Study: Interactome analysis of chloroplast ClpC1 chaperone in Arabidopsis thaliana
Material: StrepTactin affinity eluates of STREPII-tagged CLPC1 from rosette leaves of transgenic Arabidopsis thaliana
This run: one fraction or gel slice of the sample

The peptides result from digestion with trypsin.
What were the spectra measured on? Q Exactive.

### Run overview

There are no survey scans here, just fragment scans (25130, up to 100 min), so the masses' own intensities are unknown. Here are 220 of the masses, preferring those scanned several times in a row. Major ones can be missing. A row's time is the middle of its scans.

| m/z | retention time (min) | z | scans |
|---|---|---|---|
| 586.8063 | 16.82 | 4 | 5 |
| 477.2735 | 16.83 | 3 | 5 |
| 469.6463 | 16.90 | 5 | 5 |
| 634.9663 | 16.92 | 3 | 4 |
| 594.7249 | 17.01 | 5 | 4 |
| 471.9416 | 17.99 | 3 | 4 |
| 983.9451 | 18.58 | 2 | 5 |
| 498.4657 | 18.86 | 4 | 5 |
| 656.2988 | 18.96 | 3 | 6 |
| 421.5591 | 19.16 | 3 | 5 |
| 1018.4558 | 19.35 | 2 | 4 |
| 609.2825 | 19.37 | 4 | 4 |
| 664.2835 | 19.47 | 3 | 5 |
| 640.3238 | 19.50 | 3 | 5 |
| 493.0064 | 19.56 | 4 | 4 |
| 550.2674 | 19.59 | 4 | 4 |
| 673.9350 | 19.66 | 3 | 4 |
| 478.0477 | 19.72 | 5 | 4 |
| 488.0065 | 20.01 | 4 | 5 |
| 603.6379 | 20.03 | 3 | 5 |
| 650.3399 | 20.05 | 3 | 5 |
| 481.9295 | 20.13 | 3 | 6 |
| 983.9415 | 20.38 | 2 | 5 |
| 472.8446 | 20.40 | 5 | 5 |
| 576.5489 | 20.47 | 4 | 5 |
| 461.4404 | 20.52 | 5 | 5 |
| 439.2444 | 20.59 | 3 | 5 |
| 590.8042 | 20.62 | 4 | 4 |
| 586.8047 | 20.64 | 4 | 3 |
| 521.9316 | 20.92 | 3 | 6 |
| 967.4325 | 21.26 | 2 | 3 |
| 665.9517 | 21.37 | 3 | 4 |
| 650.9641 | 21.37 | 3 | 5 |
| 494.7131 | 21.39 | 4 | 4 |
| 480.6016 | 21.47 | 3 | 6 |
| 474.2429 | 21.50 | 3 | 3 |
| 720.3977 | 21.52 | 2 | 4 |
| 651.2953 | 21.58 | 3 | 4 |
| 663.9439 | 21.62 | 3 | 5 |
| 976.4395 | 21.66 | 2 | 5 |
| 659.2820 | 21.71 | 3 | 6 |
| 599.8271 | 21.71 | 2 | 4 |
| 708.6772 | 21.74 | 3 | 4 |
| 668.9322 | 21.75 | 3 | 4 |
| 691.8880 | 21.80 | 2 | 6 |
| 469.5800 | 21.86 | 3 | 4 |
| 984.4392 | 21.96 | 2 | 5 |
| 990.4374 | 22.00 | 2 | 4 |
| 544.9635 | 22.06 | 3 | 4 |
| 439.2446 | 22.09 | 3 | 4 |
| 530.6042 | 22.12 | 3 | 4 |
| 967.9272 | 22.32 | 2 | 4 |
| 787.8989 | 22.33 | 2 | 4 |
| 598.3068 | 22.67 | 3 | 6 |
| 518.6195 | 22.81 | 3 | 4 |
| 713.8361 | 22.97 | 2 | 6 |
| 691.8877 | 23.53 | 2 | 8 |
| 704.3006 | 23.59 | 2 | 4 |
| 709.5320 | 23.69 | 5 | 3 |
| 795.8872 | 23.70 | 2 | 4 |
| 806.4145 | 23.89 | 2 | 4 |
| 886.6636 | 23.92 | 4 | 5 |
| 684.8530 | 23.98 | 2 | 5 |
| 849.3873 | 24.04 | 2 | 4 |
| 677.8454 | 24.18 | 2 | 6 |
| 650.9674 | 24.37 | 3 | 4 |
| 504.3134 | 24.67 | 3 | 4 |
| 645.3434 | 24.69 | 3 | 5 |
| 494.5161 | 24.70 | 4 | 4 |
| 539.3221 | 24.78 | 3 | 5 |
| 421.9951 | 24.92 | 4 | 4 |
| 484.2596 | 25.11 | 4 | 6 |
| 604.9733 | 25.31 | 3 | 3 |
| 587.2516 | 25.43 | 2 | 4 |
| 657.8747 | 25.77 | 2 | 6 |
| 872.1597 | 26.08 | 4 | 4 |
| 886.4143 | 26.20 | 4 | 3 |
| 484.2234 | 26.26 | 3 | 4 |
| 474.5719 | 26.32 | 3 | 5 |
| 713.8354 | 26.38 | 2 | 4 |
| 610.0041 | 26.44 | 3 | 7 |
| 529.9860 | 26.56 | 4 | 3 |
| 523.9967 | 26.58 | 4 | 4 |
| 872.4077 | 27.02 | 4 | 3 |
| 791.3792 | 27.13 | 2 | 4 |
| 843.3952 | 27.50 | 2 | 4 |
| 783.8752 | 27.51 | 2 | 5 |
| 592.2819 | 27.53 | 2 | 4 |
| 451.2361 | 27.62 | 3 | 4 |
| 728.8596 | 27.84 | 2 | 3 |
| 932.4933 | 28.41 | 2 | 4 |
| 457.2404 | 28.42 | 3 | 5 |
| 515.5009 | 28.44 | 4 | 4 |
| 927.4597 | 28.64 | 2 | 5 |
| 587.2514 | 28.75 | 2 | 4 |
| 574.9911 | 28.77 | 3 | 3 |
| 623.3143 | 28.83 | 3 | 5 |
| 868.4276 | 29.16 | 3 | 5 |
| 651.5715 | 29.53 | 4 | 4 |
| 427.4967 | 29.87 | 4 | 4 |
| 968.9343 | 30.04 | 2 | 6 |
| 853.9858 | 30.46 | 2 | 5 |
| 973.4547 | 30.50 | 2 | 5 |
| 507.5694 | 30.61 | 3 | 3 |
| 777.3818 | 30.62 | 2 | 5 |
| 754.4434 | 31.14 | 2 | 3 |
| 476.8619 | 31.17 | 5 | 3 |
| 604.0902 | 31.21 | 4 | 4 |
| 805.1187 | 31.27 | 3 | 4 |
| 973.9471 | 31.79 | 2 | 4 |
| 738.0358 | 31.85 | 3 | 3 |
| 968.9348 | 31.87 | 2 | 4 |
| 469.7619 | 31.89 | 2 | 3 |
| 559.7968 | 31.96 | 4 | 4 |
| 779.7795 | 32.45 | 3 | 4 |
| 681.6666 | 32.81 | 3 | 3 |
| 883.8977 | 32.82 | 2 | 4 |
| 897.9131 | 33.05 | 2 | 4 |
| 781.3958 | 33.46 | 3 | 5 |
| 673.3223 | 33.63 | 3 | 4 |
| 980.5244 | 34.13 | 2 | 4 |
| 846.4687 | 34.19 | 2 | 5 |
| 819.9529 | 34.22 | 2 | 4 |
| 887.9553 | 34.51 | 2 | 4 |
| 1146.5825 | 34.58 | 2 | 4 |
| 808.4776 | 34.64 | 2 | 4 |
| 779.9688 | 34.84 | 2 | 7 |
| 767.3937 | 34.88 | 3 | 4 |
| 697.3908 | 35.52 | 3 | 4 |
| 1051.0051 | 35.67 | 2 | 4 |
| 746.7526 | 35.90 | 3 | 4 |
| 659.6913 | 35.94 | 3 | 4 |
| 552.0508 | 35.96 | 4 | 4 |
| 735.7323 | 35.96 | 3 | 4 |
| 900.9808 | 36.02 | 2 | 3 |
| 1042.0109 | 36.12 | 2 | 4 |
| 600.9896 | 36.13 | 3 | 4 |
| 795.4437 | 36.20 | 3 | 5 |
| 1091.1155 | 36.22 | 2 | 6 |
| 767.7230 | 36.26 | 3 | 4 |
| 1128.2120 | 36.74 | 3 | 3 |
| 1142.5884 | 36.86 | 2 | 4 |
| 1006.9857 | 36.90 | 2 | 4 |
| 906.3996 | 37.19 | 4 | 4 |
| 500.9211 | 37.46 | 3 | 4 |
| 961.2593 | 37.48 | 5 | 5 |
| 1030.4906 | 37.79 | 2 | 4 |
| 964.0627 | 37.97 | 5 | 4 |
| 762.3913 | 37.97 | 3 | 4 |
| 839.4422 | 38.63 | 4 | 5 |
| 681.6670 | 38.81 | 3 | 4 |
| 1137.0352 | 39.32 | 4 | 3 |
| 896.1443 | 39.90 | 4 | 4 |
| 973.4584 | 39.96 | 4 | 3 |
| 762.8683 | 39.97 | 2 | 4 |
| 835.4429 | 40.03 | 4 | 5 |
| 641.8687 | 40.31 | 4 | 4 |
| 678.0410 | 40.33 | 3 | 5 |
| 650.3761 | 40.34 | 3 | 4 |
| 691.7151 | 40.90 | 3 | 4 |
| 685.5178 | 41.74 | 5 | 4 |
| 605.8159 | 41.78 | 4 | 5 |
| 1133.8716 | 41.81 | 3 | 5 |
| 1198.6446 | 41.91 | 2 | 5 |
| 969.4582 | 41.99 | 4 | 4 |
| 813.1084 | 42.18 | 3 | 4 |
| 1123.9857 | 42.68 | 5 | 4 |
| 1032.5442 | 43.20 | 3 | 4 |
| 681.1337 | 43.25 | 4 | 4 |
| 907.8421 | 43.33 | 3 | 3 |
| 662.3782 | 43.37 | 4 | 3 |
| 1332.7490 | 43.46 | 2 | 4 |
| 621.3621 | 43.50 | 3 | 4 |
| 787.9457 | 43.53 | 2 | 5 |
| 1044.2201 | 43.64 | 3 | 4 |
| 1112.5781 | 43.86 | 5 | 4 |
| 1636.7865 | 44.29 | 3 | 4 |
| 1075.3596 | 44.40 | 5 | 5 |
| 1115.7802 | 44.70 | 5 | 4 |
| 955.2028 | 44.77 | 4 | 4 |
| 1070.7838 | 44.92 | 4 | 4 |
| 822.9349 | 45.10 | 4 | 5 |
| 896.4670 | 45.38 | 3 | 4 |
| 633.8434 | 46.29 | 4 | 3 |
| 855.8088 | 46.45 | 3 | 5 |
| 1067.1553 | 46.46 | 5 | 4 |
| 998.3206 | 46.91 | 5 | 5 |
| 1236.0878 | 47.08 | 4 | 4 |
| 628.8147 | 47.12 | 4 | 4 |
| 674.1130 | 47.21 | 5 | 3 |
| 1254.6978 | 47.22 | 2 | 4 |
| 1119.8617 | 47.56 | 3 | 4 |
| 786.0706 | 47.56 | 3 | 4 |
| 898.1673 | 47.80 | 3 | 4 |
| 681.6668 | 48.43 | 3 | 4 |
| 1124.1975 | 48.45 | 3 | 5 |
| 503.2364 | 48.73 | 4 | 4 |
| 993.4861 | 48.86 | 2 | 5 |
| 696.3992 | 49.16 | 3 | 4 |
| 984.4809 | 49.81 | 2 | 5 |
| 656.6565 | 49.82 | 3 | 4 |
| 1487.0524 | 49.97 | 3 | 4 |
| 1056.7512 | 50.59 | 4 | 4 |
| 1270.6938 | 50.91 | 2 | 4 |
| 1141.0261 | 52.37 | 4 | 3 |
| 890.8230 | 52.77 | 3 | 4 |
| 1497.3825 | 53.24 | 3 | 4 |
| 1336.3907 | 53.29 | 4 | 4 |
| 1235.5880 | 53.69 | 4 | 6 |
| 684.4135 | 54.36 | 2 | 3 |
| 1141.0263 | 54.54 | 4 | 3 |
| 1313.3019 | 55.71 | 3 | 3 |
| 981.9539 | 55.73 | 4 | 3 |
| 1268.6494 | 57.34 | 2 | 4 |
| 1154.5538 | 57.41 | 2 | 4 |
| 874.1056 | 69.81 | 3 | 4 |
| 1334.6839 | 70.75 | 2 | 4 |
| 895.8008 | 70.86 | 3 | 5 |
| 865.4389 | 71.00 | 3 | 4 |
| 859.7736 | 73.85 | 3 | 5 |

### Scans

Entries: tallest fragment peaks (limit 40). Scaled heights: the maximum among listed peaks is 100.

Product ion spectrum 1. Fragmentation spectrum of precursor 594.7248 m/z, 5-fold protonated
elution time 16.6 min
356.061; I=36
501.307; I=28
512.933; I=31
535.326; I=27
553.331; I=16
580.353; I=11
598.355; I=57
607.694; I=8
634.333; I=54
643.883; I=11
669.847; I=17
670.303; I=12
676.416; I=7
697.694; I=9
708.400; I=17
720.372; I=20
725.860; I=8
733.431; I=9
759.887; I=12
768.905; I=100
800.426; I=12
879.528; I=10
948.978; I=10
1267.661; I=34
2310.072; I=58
Possible identities:
1. EVKPVPTKPVTQEPTAPKEDEAPPKEK	fairly high, 90%
From: Protein TIC 62, chloroplastic (TIC62, Q8H0U5)
Annotation:
501.307,y4
598.355,y5
1267.661,y11
634.333,y11 2+
669.847,y12 2+
720.372,y13 2+
768.905,y14 2+
512.933,y14 3+
697.694,y19 3+
553.331,b5
879.528,b8
580.353,y5-H2O
759.887,y14-H2O 2+
535.326,b5-H2O
733.431,b7-H2O
643.883,b12-H2O 2+
708.400,b13-H2O 2+
670.303,internal-PKEDEA

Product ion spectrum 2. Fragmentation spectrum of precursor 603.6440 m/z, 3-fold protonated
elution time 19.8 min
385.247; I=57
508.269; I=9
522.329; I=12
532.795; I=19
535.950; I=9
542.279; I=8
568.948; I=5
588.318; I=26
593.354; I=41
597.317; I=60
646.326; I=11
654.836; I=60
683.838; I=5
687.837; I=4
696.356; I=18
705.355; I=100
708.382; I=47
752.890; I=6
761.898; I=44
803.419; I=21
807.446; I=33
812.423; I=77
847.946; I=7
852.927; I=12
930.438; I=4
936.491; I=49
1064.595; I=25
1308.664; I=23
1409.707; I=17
Possible identities:
1. NATLTN(+0.98)EKEVDAHPIR	medium, 80%
2. NATLTN(+0.98)EKEVDAHPLR	very low, 20%
The sequence fits with Ile and with Leu.
From: Elongation factor 2 (LOS1, Q9ASR1)
Annotation under the best match:
593.354,y5
708.382,y6
807.446,y7
936.491,y8
1064.595,y9
532.795,y9 2+
597.317,y10 2+
1308.664,y11
654.836,y11 2+
1409.707,y12
705.355,y12 2+
761.898,y13 2+
508.269,y13 3+
812.423,y14 2+
847.946,y15 2+
588.318,y10-H2O 2+
646.326,y11-NH3 2+
696.356,y12-H2O 2+
752.890,y13-H2O 2+
803.419,y14-H2O 2+
542.279,b10-H2O 2+

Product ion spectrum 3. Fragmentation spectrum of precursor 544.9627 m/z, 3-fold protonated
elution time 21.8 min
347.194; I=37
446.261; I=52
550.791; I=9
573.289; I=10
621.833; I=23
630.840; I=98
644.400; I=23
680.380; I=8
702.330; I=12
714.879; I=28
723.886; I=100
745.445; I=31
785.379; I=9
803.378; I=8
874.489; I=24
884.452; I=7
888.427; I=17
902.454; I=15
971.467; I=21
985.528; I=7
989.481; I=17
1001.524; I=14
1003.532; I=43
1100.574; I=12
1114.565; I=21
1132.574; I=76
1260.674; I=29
Possible identities:
1. SVSVKEEETVVVAEK	high, 99%
From: Patellin-1 (PATL1, Q56WK6)
Annotation:
347.194,y3
446.261,y4
644.400,y6
745.445,y7
874.489,y8
1003.532,y9
1132.574,y10
1260.674,y11
630.840,y11 2+
680.380,y12 2+
723.886,y13 2+
888.427,b8
989.481,b9
985.528,y9-H2O
1114.565,y10-H2O
621.833,y11-H2O 2+
714.879,y13-H2O 2+
971.467,b9-H2O

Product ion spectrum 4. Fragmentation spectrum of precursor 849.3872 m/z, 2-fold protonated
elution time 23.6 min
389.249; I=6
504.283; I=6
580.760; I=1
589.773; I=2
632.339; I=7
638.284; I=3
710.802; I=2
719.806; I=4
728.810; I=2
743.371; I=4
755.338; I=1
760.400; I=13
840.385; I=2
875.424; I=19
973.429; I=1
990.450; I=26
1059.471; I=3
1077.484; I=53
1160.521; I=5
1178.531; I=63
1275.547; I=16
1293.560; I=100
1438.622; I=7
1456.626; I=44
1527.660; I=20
Possible identities:
1. GLAYDTSDDQQDITR	high, 99%
From: Ribulose bisphosphate carboxylase/oxygenase activase, chloroplastic (RCA, P10896)
Annotation:
389.249,y3
504.283,y4
632.339,y5
760.400,y6
875.424,y7
990.450,y8
1077.484,y9
1178.531,y10
589.773,y10 2+
1293.560,y11
1456.626,y12
728.810,y12 2+
1527.660,y13
743.371,y6-NH3
973.429,y8-NH3
1059.471,y9-H2O
1160.521,y10-H2O
580.760,y10-H2O 2+
1275.547,y11-H2O
638.284,y11-H2O 2+
1438.622,y12-H2O
719.806,y12-H2O 2+
840.385,p-H2O 2+

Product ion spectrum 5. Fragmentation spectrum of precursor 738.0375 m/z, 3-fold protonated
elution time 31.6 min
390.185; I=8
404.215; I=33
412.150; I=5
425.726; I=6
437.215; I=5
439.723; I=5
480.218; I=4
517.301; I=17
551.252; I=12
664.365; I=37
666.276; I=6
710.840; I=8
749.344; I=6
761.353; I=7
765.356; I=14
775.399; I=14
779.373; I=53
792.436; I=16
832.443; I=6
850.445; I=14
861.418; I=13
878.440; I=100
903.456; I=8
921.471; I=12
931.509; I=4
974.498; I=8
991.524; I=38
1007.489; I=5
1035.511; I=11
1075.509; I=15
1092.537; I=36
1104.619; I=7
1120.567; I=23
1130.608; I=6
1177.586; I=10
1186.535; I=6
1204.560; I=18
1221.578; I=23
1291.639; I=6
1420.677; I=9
Possible identities:
1. LGEHNIDVLEGNEQFIN(+0.98)AAK	fairly high, 95%
From: Trypsin (P00761, Sus scrofa), a common contaminant
Annotation:
404.215,y4
517.301,y5
664.365,y6
792.436,y7
921.471,y8
1035.511,y9
1092.537,y10
1221.578,y11
437.215,b4
551.252,b5
779.373,b7
390.185,b7 2+
878.440,b8
439.723,b8 2+
991.524,b9
1120.567,b10
1177.586,b11
1291.639,b12
1420.677,b13
710.840,b13 2+
775.399,y7-NH3
903.456,y8-H2O
1075.509,y10-NH3
1204.560,y11-NH3
761.353,b7-H2O
861.418,b8-NH3
974.498,b9-NH3
850.445,a8

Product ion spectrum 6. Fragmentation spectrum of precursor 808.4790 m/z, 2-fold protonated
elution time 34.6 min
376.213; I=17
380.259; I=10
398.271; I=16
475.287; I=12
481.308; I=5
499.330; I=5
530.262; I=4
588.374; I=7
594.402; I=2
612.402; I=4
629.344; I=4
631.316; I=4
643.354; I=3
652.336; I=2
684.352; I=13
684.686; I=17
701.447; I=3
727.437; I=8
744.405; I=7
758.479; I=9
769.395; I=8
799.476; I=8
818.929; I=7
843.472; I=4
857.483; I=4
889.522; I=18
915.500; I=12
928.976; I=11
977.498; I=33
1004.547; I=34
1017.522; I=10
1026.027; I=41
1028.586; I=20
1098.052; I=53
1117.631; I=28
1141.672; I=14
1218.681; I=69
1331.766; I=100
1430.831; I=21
Possible identities:
1. MKKSIETPLLLNTK	low, 60%
From: Protein DETOXIFICATION 9 (DTX9, Q9C9M8), if the peptide is right
Annotation:
475.287,y4
588.374,y5
915.500,b8
1028.586,b9
1141.672,b10
799.476,p-H2O 2+

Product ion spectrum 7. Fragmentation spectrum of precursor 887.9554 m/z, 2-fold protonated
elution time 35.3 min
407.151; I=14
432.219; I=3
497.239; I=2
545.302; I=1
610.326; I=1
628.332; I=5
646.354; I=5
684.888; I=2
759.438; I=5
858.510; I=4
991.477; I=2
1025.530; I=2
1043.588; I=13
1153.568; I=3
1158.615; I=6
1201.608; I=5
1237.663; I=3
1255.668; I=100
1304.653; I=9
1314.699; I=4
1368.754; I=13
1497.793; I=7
Possible identities:
1. NYELPDGQVITIGAER	high, 99%
From: Actin-7 (ACT7, P53492) (or a close relative)
Annotation:
432.219,y4
545.302,y5
646.354,y6
759.438,y7
858.510,y8
1043.588,y10
1158.615,y11
1255.668,y12
628.332,y12 2+
1368.754,y13
1497.793,y14
1237.663,y12-H2O
497.239,internal-PDGQV

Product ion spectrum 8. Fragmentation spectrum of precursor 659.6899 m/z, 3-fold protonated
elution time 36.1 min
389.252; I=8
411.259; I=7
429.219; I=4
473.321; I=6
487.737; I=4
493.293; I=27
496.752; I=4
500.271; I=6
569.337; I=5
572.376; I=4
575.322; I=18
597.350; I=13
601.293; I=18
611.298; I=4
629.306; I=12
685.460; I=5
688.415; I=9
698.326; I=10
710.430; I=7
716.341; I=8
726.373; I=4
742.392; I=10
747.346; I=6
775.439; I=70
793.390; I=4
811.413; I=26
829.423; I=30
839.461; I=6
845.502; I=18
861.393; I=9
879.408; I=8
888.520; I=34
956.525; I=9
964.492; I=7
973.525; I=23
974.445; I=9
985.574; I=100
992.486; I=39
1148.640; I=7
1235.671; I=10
Possible identities:
1. KHSEFISYPISLWIEK	high, 99%
From: Heat shock protein 90-2 (HSP90-2, P55737) (or a close relative)
Annotation:
575.322,y4
775.439,y6
888.520,y7
985.574,y8
493.293,y8 2+
1148.640,y9
1235.671,y10
629.306,b5
742.392,b6
829.423,b7
992.486,b8
496.752,b8 2+
611.298,b5-H2O
811.413,b7-H2O
487.737,b8-H2O 2+
964.492,a8
411.259,internal-PISL
710.430,internal-PISLWI

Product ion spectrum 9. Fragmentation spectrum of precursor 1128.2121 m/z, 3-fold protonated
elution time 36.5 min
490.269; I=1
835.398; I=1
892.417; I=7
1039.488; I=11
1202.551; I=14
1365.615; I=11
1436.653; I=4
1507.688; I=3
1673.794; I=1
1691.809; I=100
Possible identities:
1. SNFGLLYPYGHEELAIC(+57.02)EDIDQVRGVMEK	low, 60%
2. ALAAYYFGSEEAMIRLDMSEFMERHTVSK	very low, 10%
Another sequence also explains some of the peaks.
From: V-type proton ATPase subunit d1 (VHA-d1, Q9LJI5) (or a close relative), if the peptide is right
Annotation under the best match:
1507.688,b13
1691.809,b15
1673.794,b15-H2O

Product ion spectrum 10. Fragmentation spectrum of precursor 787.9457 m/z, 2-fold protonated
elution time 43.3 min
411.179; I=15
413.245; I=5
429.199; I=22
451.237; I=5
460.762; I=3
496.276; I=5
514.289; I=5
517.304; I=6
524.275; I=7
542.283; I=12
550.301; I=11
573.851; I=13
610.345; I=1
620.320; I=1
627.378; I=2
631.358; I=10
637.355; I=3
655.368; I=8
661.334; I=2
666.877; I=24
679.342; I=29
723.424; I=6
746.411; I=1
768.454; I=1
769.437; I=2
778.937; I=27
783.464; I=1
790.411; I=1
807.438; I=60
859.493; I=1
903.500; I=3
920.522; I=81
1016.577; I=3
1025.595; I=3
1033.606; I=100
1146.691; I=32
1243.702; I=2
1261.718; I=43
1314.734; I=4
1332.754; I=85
Possible identities:
1. EIADILLKEVFER	high, 99%
From: Chaperone protein ClpC1, chloroplastic (CLPC1, Q9FI56)
Annotation:
550.301,y4
679.342,y5
807.438,y6
920.522,y7
460.762,y7 2+
1033.606,y8
517.304,y8 2+
1146.691,y9
573.851,y9 2+
1261.718,y10
631.358,y10 2+
1332.754,y11
666.877,y11 2+
723.424,y12 2+
429.199,b4
542.283,b5
655.368,b6
768.454,b7
1025.595,b9
661.334,y5-H2O
790.411,y6-NH3
903.500,y7-NH3
1016.577,y8-NH3
1243.702,y10-H2O
1314.734,y11-H2O
524.275,b5-H2O
637.355,b6-H2O
514.289,a5
778.937,p-H2O 2+

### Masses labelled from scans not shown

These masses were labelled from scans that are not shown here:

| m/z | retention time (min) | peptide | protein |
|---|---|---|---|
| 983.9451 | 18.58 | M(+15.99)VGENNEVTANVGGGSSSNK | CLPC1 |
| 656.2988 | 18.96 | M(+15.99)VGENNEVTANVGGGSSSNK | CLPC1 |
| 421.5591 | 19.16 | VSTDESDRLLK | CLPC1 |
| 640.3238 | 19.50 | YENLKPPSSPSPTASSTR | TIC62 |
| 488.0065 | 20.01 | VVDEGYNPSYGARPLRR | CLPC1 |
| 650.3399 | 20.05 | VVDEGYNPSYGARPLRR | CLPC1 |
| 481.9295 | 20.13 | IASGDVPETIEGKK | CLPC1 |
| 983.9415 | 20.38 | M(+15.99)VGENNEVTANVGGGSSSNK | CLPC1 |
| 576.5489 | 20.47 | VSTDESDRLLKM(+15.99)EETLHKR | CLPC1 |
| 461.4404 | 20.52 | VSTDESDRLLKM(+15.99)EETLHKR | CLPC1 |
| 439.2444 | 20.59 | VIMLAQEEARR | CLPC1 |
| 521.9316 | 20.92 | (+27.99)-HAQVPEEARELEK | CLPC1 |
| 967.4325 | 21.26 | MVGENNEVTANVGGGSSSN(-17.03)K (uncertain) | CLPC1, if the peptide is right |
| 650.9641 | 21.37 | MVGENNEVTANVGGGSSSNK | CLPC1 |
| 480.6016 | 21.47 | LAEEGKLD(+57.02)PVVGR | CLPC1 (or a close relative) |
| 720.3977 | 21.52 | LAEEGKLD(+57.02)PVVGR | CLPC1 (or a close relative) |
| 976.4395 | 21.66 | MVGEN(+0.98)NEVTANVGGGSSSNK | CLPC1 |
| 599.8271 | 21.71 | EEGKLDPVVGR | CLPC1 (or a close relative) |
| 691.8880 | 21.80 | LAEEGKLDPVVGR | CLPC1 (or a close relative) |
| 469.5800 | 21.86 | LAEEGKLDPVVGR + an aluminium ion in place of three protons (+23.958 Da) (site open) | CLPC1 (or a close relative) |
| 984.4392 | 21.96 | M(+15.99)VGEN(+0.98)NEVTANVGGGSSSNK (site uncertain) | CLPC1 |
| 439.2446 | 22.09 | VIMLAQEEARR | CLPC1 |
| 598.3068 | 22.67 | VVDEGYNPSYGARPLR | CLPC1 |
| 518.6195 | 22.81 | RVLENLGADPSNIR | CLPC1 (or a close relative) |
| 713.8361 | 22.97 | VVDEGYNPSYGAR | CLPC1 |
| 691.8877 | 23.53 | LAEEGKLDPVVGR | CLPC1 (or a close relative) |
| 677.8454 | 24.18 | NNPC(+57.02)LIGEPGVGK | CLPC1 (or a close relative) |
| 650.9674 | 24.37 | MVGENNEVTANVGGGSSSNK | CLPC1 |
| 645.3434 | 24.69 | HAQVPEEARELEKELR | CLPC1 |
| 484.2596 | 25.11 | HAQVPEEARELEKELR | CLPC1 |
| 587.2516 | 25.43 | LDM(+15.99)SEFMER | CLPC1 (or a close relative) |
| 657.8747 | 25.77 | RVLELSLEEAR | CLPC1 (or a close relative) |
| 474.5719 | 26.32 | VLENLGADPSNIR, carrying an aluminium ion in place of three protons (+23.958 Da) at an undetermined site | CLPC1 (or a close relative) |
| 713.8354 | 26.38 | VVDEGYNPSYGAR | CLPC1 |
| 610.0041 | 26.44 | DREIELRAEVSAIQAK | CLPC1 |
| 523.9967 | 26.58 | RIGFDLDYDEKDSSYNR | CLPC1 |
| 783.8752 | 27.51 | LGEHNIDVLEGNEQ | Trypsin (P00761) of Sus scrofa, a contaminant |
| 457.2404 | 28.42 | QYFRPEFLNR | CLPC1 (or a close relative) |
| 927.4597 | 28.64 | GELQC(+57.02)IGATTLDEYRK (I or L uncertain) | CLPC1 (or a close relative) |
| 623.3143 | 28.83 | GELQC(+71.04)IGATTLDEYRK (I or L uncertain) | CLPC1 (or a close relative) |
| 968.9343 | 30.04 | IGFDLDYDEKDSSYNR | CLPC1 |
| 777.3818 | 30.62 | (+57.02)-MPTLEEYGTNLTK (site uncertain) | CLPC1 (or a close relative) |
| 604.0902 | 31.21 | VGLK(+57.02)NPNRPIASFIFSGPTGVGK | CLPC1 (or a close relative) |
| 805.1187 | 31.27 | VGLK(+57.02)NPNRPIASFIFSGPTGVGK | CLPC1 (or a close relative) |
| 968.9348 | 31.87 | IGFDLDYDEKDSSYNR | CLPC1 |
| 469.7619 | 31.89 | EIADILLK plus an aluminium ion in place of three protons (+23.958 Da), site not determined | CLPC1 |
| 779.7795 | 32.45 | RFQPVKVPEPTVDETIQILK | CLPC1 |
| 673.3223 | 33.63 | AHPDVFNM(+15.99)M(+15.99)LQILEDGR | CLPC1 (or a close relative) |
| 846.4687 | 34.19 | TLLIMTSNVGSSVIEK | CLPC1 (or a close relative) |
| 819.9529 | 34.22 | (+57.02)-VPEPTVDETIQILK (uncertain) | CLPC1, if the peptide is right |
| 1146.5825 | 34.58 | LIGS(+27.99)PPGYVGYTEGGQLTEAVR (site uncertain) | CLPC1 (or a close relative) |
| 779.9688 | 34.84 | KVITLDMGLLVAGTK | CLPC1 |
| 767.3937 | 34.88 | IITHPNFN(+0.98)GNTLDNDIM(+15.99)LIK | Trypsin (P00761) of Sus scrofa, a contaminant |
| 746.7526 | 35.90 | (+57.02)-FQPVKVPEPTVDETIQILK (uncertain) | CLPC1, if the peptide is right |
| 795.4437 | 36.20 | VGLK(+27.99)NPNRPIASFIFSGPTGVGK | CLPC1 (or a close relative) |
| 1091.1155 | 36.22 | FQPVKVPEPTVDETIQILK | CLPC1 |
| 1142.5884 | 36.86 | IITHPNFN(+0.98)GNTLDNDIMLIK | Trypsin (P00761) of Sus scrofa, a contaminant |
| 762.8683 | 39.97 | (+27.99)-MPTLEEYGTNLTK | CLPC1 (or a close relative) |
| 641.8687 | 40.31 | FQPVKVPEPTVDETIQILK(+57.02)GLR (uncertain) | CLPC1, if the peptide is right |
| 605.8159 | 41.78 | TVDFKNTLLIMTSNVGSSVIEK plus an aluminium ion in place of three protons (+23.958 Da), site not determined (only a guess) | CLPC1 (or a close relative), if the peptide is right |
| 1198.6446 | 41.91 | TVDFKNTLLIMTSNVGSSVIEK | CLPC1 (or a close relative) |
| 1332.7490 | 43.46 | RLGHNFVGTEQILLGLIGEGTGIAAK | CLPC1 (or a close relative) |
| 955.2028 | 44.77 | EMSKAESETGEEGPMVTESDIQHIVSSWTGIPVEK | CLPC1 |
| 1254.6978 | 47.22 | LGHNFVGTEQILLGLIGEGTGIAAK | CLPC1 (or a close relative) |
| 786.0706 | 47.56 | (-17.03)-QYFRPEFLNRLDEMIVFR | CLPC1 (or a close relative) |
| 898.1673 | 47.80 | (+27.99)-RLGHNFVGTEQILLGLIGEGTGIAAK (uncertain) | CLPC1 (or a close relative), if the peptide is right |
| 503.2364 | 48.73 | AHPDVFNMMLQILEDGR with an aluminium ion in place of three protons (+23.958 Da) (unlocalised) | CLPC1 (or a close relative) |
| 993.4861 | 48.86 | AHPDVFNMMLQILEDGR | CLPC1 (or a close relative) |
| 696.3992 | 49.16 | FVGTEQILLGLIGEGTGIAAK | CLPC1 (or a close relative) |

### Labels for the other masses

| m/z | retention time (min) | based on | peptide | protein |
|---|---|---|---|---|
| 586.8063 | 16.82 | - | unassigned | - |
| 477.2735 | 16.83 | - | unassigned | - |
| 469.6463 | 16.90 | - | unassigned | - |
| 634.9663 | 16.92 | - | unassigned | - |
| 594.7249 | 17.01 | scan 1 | EVKPVPTKPVTQEPTAPKEDEAPPKEK | TIC62 |
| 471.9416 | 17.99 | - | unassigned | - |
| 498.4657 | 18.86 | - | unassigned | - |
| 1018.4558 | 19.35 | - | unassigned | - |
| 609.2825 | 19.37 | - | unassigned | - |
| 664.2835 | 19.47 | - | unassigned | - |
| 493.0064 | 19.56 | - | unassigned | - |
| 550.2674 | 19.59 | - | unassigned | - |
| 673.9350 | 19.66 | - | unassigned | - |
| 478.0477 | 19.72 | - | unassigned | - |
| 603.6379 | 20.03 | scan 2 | NATLTN(+0.98)EKEVDAHPIR (I or L uncertain) | LOS1 |
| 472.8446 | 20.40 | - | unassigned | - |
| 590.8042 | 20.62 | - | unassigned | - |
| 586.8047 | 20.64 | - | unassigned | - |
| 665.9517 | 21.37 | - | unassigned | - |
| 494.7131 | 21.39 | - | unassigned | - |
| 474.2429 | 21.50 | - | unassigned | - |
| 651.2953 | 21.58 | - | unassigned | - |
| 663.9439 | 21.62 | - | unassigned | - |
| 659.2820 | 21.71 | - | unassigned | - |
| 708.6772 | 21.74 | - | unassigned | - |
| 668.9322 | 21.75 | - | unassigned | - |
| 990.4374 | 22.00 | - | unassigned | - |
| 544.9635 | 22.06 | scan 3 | SVSVKEEETVVVAEK | PATL1 |
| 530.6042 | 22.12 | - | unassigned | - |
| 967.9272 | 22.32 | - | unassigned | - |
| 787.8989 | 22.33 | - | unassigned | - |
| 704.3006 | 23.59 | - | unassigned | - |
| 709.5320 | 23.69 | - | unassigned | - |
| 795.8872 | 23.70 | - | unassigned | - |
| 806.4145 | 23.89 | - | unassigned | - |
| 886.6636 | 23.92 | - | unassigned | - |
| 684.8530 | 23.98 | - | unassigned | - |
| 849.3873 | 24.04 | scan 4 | GLAYDTSDDQQDITR | RCA |
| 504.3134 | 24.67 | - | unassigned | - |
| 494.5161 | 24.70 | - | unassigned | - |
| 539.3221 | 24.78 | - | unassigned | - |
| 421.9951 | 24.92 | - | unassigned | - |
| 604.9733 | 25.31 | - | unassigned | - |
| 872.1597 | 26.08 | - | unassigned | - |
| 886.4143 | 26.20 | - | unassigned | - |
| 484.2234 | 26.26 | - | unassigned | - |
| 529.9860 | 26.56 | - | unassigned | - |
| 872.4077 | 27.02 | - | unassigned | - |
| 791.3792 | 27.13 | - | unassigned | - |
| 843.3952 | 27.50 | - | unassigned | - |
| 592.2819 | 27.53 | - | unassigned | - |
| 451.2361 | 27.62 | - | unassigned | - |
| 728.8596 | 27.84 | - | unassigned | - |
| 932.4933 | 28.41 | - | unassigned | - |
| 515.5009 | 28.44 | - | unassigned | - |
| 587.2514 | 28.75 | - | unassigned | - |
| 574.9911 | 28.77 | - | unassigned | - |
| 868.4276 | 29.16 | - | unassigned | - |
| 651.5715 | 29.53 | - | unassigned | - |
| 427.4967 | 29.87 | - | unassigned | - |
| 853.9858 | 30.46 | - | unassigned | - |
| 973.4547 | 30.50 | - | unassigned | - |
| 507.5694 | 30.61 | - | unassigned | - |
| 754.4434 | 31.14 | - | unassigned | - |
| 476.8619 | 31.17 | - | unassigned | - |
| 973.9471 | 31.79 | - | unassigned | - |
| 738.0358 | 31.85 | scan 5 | LGEHNIDVLEGNEQFIN(+0.98)AAK | Trypsin (P00761) of Sus scrofa, a contaminant |
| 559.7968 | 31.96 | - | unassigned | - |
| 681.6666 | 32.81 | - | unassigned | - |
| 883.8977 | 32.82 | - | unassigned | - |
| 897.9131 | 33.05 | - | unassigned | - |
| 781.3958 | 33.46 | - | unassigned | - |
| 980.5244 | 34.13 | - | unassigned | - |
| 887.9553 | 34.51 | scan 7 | NYELPDGQVITIGAER | ACT7 (or a close relative) |
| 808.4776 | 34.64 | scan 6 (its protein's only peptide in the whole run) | MKKSIETPLLLNTK (uncertain) | DTX9, if the peptide is right (rests on one peptide) |
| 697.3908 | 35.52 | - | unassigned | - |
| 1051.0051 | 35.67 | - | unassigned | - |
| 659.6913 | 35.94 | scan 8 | KHSEFISYPISLWIEK | HSP90-2 (or a close relative) |
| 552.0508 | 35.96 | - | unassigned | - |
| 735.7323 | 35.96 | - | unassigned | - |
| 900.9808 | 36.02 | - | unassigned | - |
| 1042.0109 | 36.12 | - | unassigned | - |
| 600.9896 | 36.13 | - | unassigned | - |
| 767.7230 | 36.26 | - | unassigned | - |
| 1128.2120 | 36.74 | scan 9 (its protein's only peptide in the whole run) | SNFGLLYPYGHEELAIC(+57.02)EDIDQVRGVMEK (uncertain) | VHA-d1 (or a close relative), if the peptide is right (rests on one peptide) |
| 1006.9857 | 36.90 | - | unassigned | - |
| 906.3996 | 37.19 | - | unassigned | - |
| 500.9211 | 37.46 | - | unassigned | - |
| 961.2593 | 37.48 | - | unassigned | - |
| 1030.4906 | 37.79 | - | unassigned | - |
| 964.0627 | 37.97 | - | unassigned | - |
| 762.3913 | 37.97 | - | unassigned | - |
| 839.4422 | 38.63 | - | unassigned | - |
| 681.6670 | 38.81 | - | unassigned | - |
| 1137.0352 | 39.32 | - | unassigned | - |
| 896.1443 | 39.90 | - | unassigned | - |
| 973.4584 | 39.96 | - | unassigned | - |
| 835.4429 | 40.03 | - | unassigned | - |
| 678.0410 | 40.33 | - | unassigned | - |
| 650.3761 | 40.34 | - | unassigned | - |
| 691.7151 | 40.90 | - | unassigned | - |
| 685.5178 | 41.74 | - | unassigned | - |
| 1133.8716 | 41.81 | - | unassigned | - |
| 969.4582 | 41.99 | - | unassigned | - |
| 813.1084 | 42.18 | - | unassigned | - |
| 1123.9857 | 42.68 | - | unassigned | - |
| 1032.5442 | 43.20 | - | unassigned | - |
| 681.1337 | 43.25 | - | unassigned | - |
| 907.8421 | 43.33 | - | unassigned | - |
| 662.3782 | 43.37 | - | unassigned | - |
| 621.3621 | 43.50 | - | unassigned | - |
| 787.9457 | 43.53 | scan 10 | EIADILLKEVFER | CLPC1 |
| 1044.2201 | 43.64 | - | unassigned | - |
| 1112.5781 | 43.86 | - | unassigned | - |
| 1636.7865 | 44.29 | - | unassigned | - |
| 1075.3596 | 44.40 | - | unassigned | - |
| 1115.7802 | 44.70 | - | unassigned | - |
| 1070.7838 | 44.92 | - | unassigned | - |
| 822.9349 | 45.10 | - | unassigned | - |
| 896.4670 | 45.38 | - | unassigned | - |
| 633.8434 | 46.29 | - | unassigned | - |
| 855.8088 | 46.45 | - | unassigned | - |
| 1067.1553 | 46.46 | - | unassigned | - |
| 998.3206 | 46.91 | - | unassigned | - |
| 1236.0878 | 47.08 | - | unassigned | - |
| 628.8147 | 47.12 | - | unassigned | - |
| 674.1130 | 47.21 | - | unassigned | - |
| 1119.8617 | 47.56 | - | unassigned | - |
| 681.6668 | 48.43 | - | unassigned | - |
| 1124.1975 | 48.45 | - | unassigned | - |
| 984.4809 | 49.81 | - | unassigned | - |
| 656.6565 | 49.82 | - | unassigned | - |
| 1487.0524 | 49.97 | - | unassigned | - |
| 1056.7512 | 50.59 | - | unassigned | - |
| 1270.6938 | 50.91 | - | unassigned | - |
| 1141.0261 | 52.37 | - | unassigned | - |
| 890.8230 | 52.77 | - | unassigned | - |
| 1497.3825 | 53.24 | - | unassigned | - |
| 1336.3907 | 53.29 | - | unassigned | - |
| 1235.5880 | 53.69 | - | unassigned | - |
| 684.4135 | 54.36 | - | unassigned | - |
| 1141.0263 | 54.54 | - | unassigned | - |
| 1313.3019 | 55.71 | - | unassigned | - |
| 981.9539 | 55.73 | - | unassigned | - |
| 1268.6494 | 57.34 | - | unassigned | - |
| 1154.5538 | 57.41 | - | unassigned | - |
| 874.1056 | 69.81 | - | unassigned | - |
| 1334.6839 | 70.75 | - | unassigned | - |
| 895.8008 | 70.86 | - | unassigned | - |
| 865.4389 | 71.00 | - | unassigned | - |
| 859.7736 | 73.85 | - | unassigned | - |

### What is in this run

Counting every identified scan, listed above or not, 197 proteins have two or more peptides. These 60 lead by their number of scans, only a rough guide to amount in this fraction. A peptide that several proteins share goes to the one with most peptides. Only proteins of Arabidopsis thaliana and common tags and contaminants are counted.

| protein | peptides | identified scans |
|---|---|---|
| Chaperone protein ClpC1, chloroplastic (CLPC1, Q9FI56) | 217 | 4982 |
| Trypsin (P00761, Sus scrofa), a common contaminant | 22 | 93 |
| Elongation factor 2 (LOS1, Q9ASR1) | 35 | 71 |
| Heat shock protein 90-5, chloroplastic (HSP90-5, Q9SIF2) | 38 | 58 |
| Chaperone protein ClpC2, chloroplastic (CLPC2, Q9SXJ7) | 19 | 53 |
| Heat shock protein 90-2 (HSP90-2, P55737) | 28 | 46 |
| Lipoxygenase 2, chloroplastic (LOX2, P38418) | 26 | 42 |
| 5-methyltetrahydropteroyltriglutamate--homocysteine methyltransferase 1 (MS1, O50008) | 23 | 40 |
| Alpha-glucan phosphorylase 2, cytosolic (PHS2, Q9SD76) | 28 | 38 |
| Ribulose bisphosphate carboxylase/oxygenase activase, chloroplastic (RCA, P10896) | 15 | 37 |
| Cell division control protein 48 homolog A (CDC48A, P54609) | 19 | 34 |
| ATP synthase subunit alpha, chloroplastic (atpA, P56757) | 14 | 32 |
| Heat shock 70 kDa protein 6, chloroplastic (HSP70-6, Q9STW6) | 21 | 30 |
| Chaperone protein ClpD, chloroplastic (CLPD, P42762) | 20 | 28 |
| Transketolase-1, chloroplastic (TKL-1, Q8RWV0) | 17 | 27 |
| 26S proteasome non-ATPase regulatory subunit 2 homolog A (RPN1A, Q9SIV2) | 15 | 26 |
| Coatomer subunit gamma (At4g34450, Q0WW26) | 17 | 25 |
| Alpha-amylase 3, chloroplastic (AMY3, Q94A41) | 19 | 23 |
| Elongation factor G, chloroplastic (CPEFG, Q9SI75) | 16 | 21 |
| Ribulose bisphosphate carboxylase large chain (rbcL, O03042) | 12 | 20 |
| Acetyl-coenzyme A carboxylase carboxyl transferase subunit alpha, chloroplastic (CAC3, Q9LD43) | 16 | 19 |
| Protein TIC 62, chloroplastic (TIC62, Q8H0U5) | 8 | 18 |
| Flocculation protein (DUF1296) (At3g07660, Q0WUY5) | 10 | 17 |
| Alpha-glucan phosphorylase 1 (PHS1, Q9LIB2) | 13 | 16 |
| Delta-1-pyrroline-5-carboxylate synthase A (P5CSA, P54887) | 13 | 16 |
| Heat shock 70 kDa protein 1 (HSP70-1, P22953) | 12 | 16 |
| Presequence protease 1, chloroplastic/mitochondrial (PREP1, Q9LJL3) | 12 | 14 |
| TSK-associating protein 1 (TSA1, F4ICX9) | 10 | 14 |
| DEAD-box ATP-dependent RNA helicase 3, chloroplastic (RH3, Q8L7S8) | 11 | 13 |
| Subtilisin-like protease SBT1.8 (SBT1.8, Q9ZUF6) | 11 | 13 |
| Protein translocase subunit SECA1, chloroplastic (SECA1, Q9SYI0) | 11 | 13 |
| Patellin-1 (PATL1, Q56WK6) | 9 | 13 |
| Putative elongation factor TypA-like SVR3, chloroplastic (SVR3, F4K410) | 9 | 13 |
| Glyceraldehyde-3-phosphate dehydrogenase GAPA1, chloroplastic (GAPA1, P25856) | 9 | 13 |
| phosphoglucomutase (alpha-D-glucose-1,6-bisphosphate-dependent) (AT9943_LOCUS2029, A0A7G2DSK9) | 10 | 12 |
| 2-oxoglutarate dehydrogenase, mitochondrial (At3g55410, F4IWV2) | 10 | 12 |
| Magnesium-chelatase subunit ChlD, chloroplastic (CHLD, Q9SJE1) | 9 | 12 |
| At4g22010 (SKS4, O65449) | 9 | 12 |
| Chaperonin 60 subunit beta 2, chloroplastic (CPN60B2, Q9LJE4) (or a close relative) | 10 | 11 |
| Keratin, type II cytoskeletal 1 (KRT1, P04264, Homo sapiens), a common contaminant | 10 | 11 |
| Magnesium-chelatase subunit ChlH, chloroplastic (CHLH, Q9FNB0) | 9 | 11 |
| Elongation factor Tu, chloroplastic (TUFA, P17745) | 6 | 11 |
| Subtilisin-like protease SBT1.7 (SBT1.7, O65351) | 6 | 11 |
| DNA gyrase subunit A, chloroplastic/mitochondrial (GYRA, Q9CAF6) | 10 | 10 |
| Heat shock protein 90-6, mitochondrial (HSP90-6, F4JFN3) | 9 | 10 |
| Alanine--tRNA ligase (ALATS, P36428) | 9 | 10 |
| Protein TIC110, chloroplastic (TIC110, Q8LPR9) | 9 | 10 |
| Helicase ATP-binding domain-containing protein (C24_LOCUS23628, A0A5S9YAS0) | 9 | 10 |
| Tubulin beta-7 chain (TUBB7, P29515) (or a close relative) | 8 | 10 |
| Glyceraldehyde-3-phosphate dehydrogenase GAPC2, cytosolic (GAPC2, Q9FX54) | 8 | 10 |
| Alanine-tRNA ligase, putative (DUF760) (At1g48450, Q9LP80) | 8 | 10 |
| Actin-7 (ACT7, P53492) | 7 | 10 |
| Chaperonin 60 subunit alpha 1, chloroplastic (CPN60A1, P21238) | 7 | 10 |
| 4-alpha-glucanotransferase DPE2 (DPE2, Q8RXD9) | 9 | 9 |
| Endoplasmin homolog (HSP90-7, Q9STX5) | 9 | 9 |
| 4-hydroxy-3-methylbut-2-en-1-yl diphosphate synthase (ferredoxin), chloroplastic (ISPG, F4K0E8) | 8 | 9 |
| Catalase-3 (CAT3, Q42547) | 8 | 9 |
| Heat shock 70 kDa protein 15 (HSP70-15, F4HQD4) | 8 | 9 |
| Stromal processing peptidase, chloroplastic (SPP, Q9FIH8) | 8 | 9 |
| AT5G66420 protein (At5g66420, Q9FJZ7) | 8 | 9 |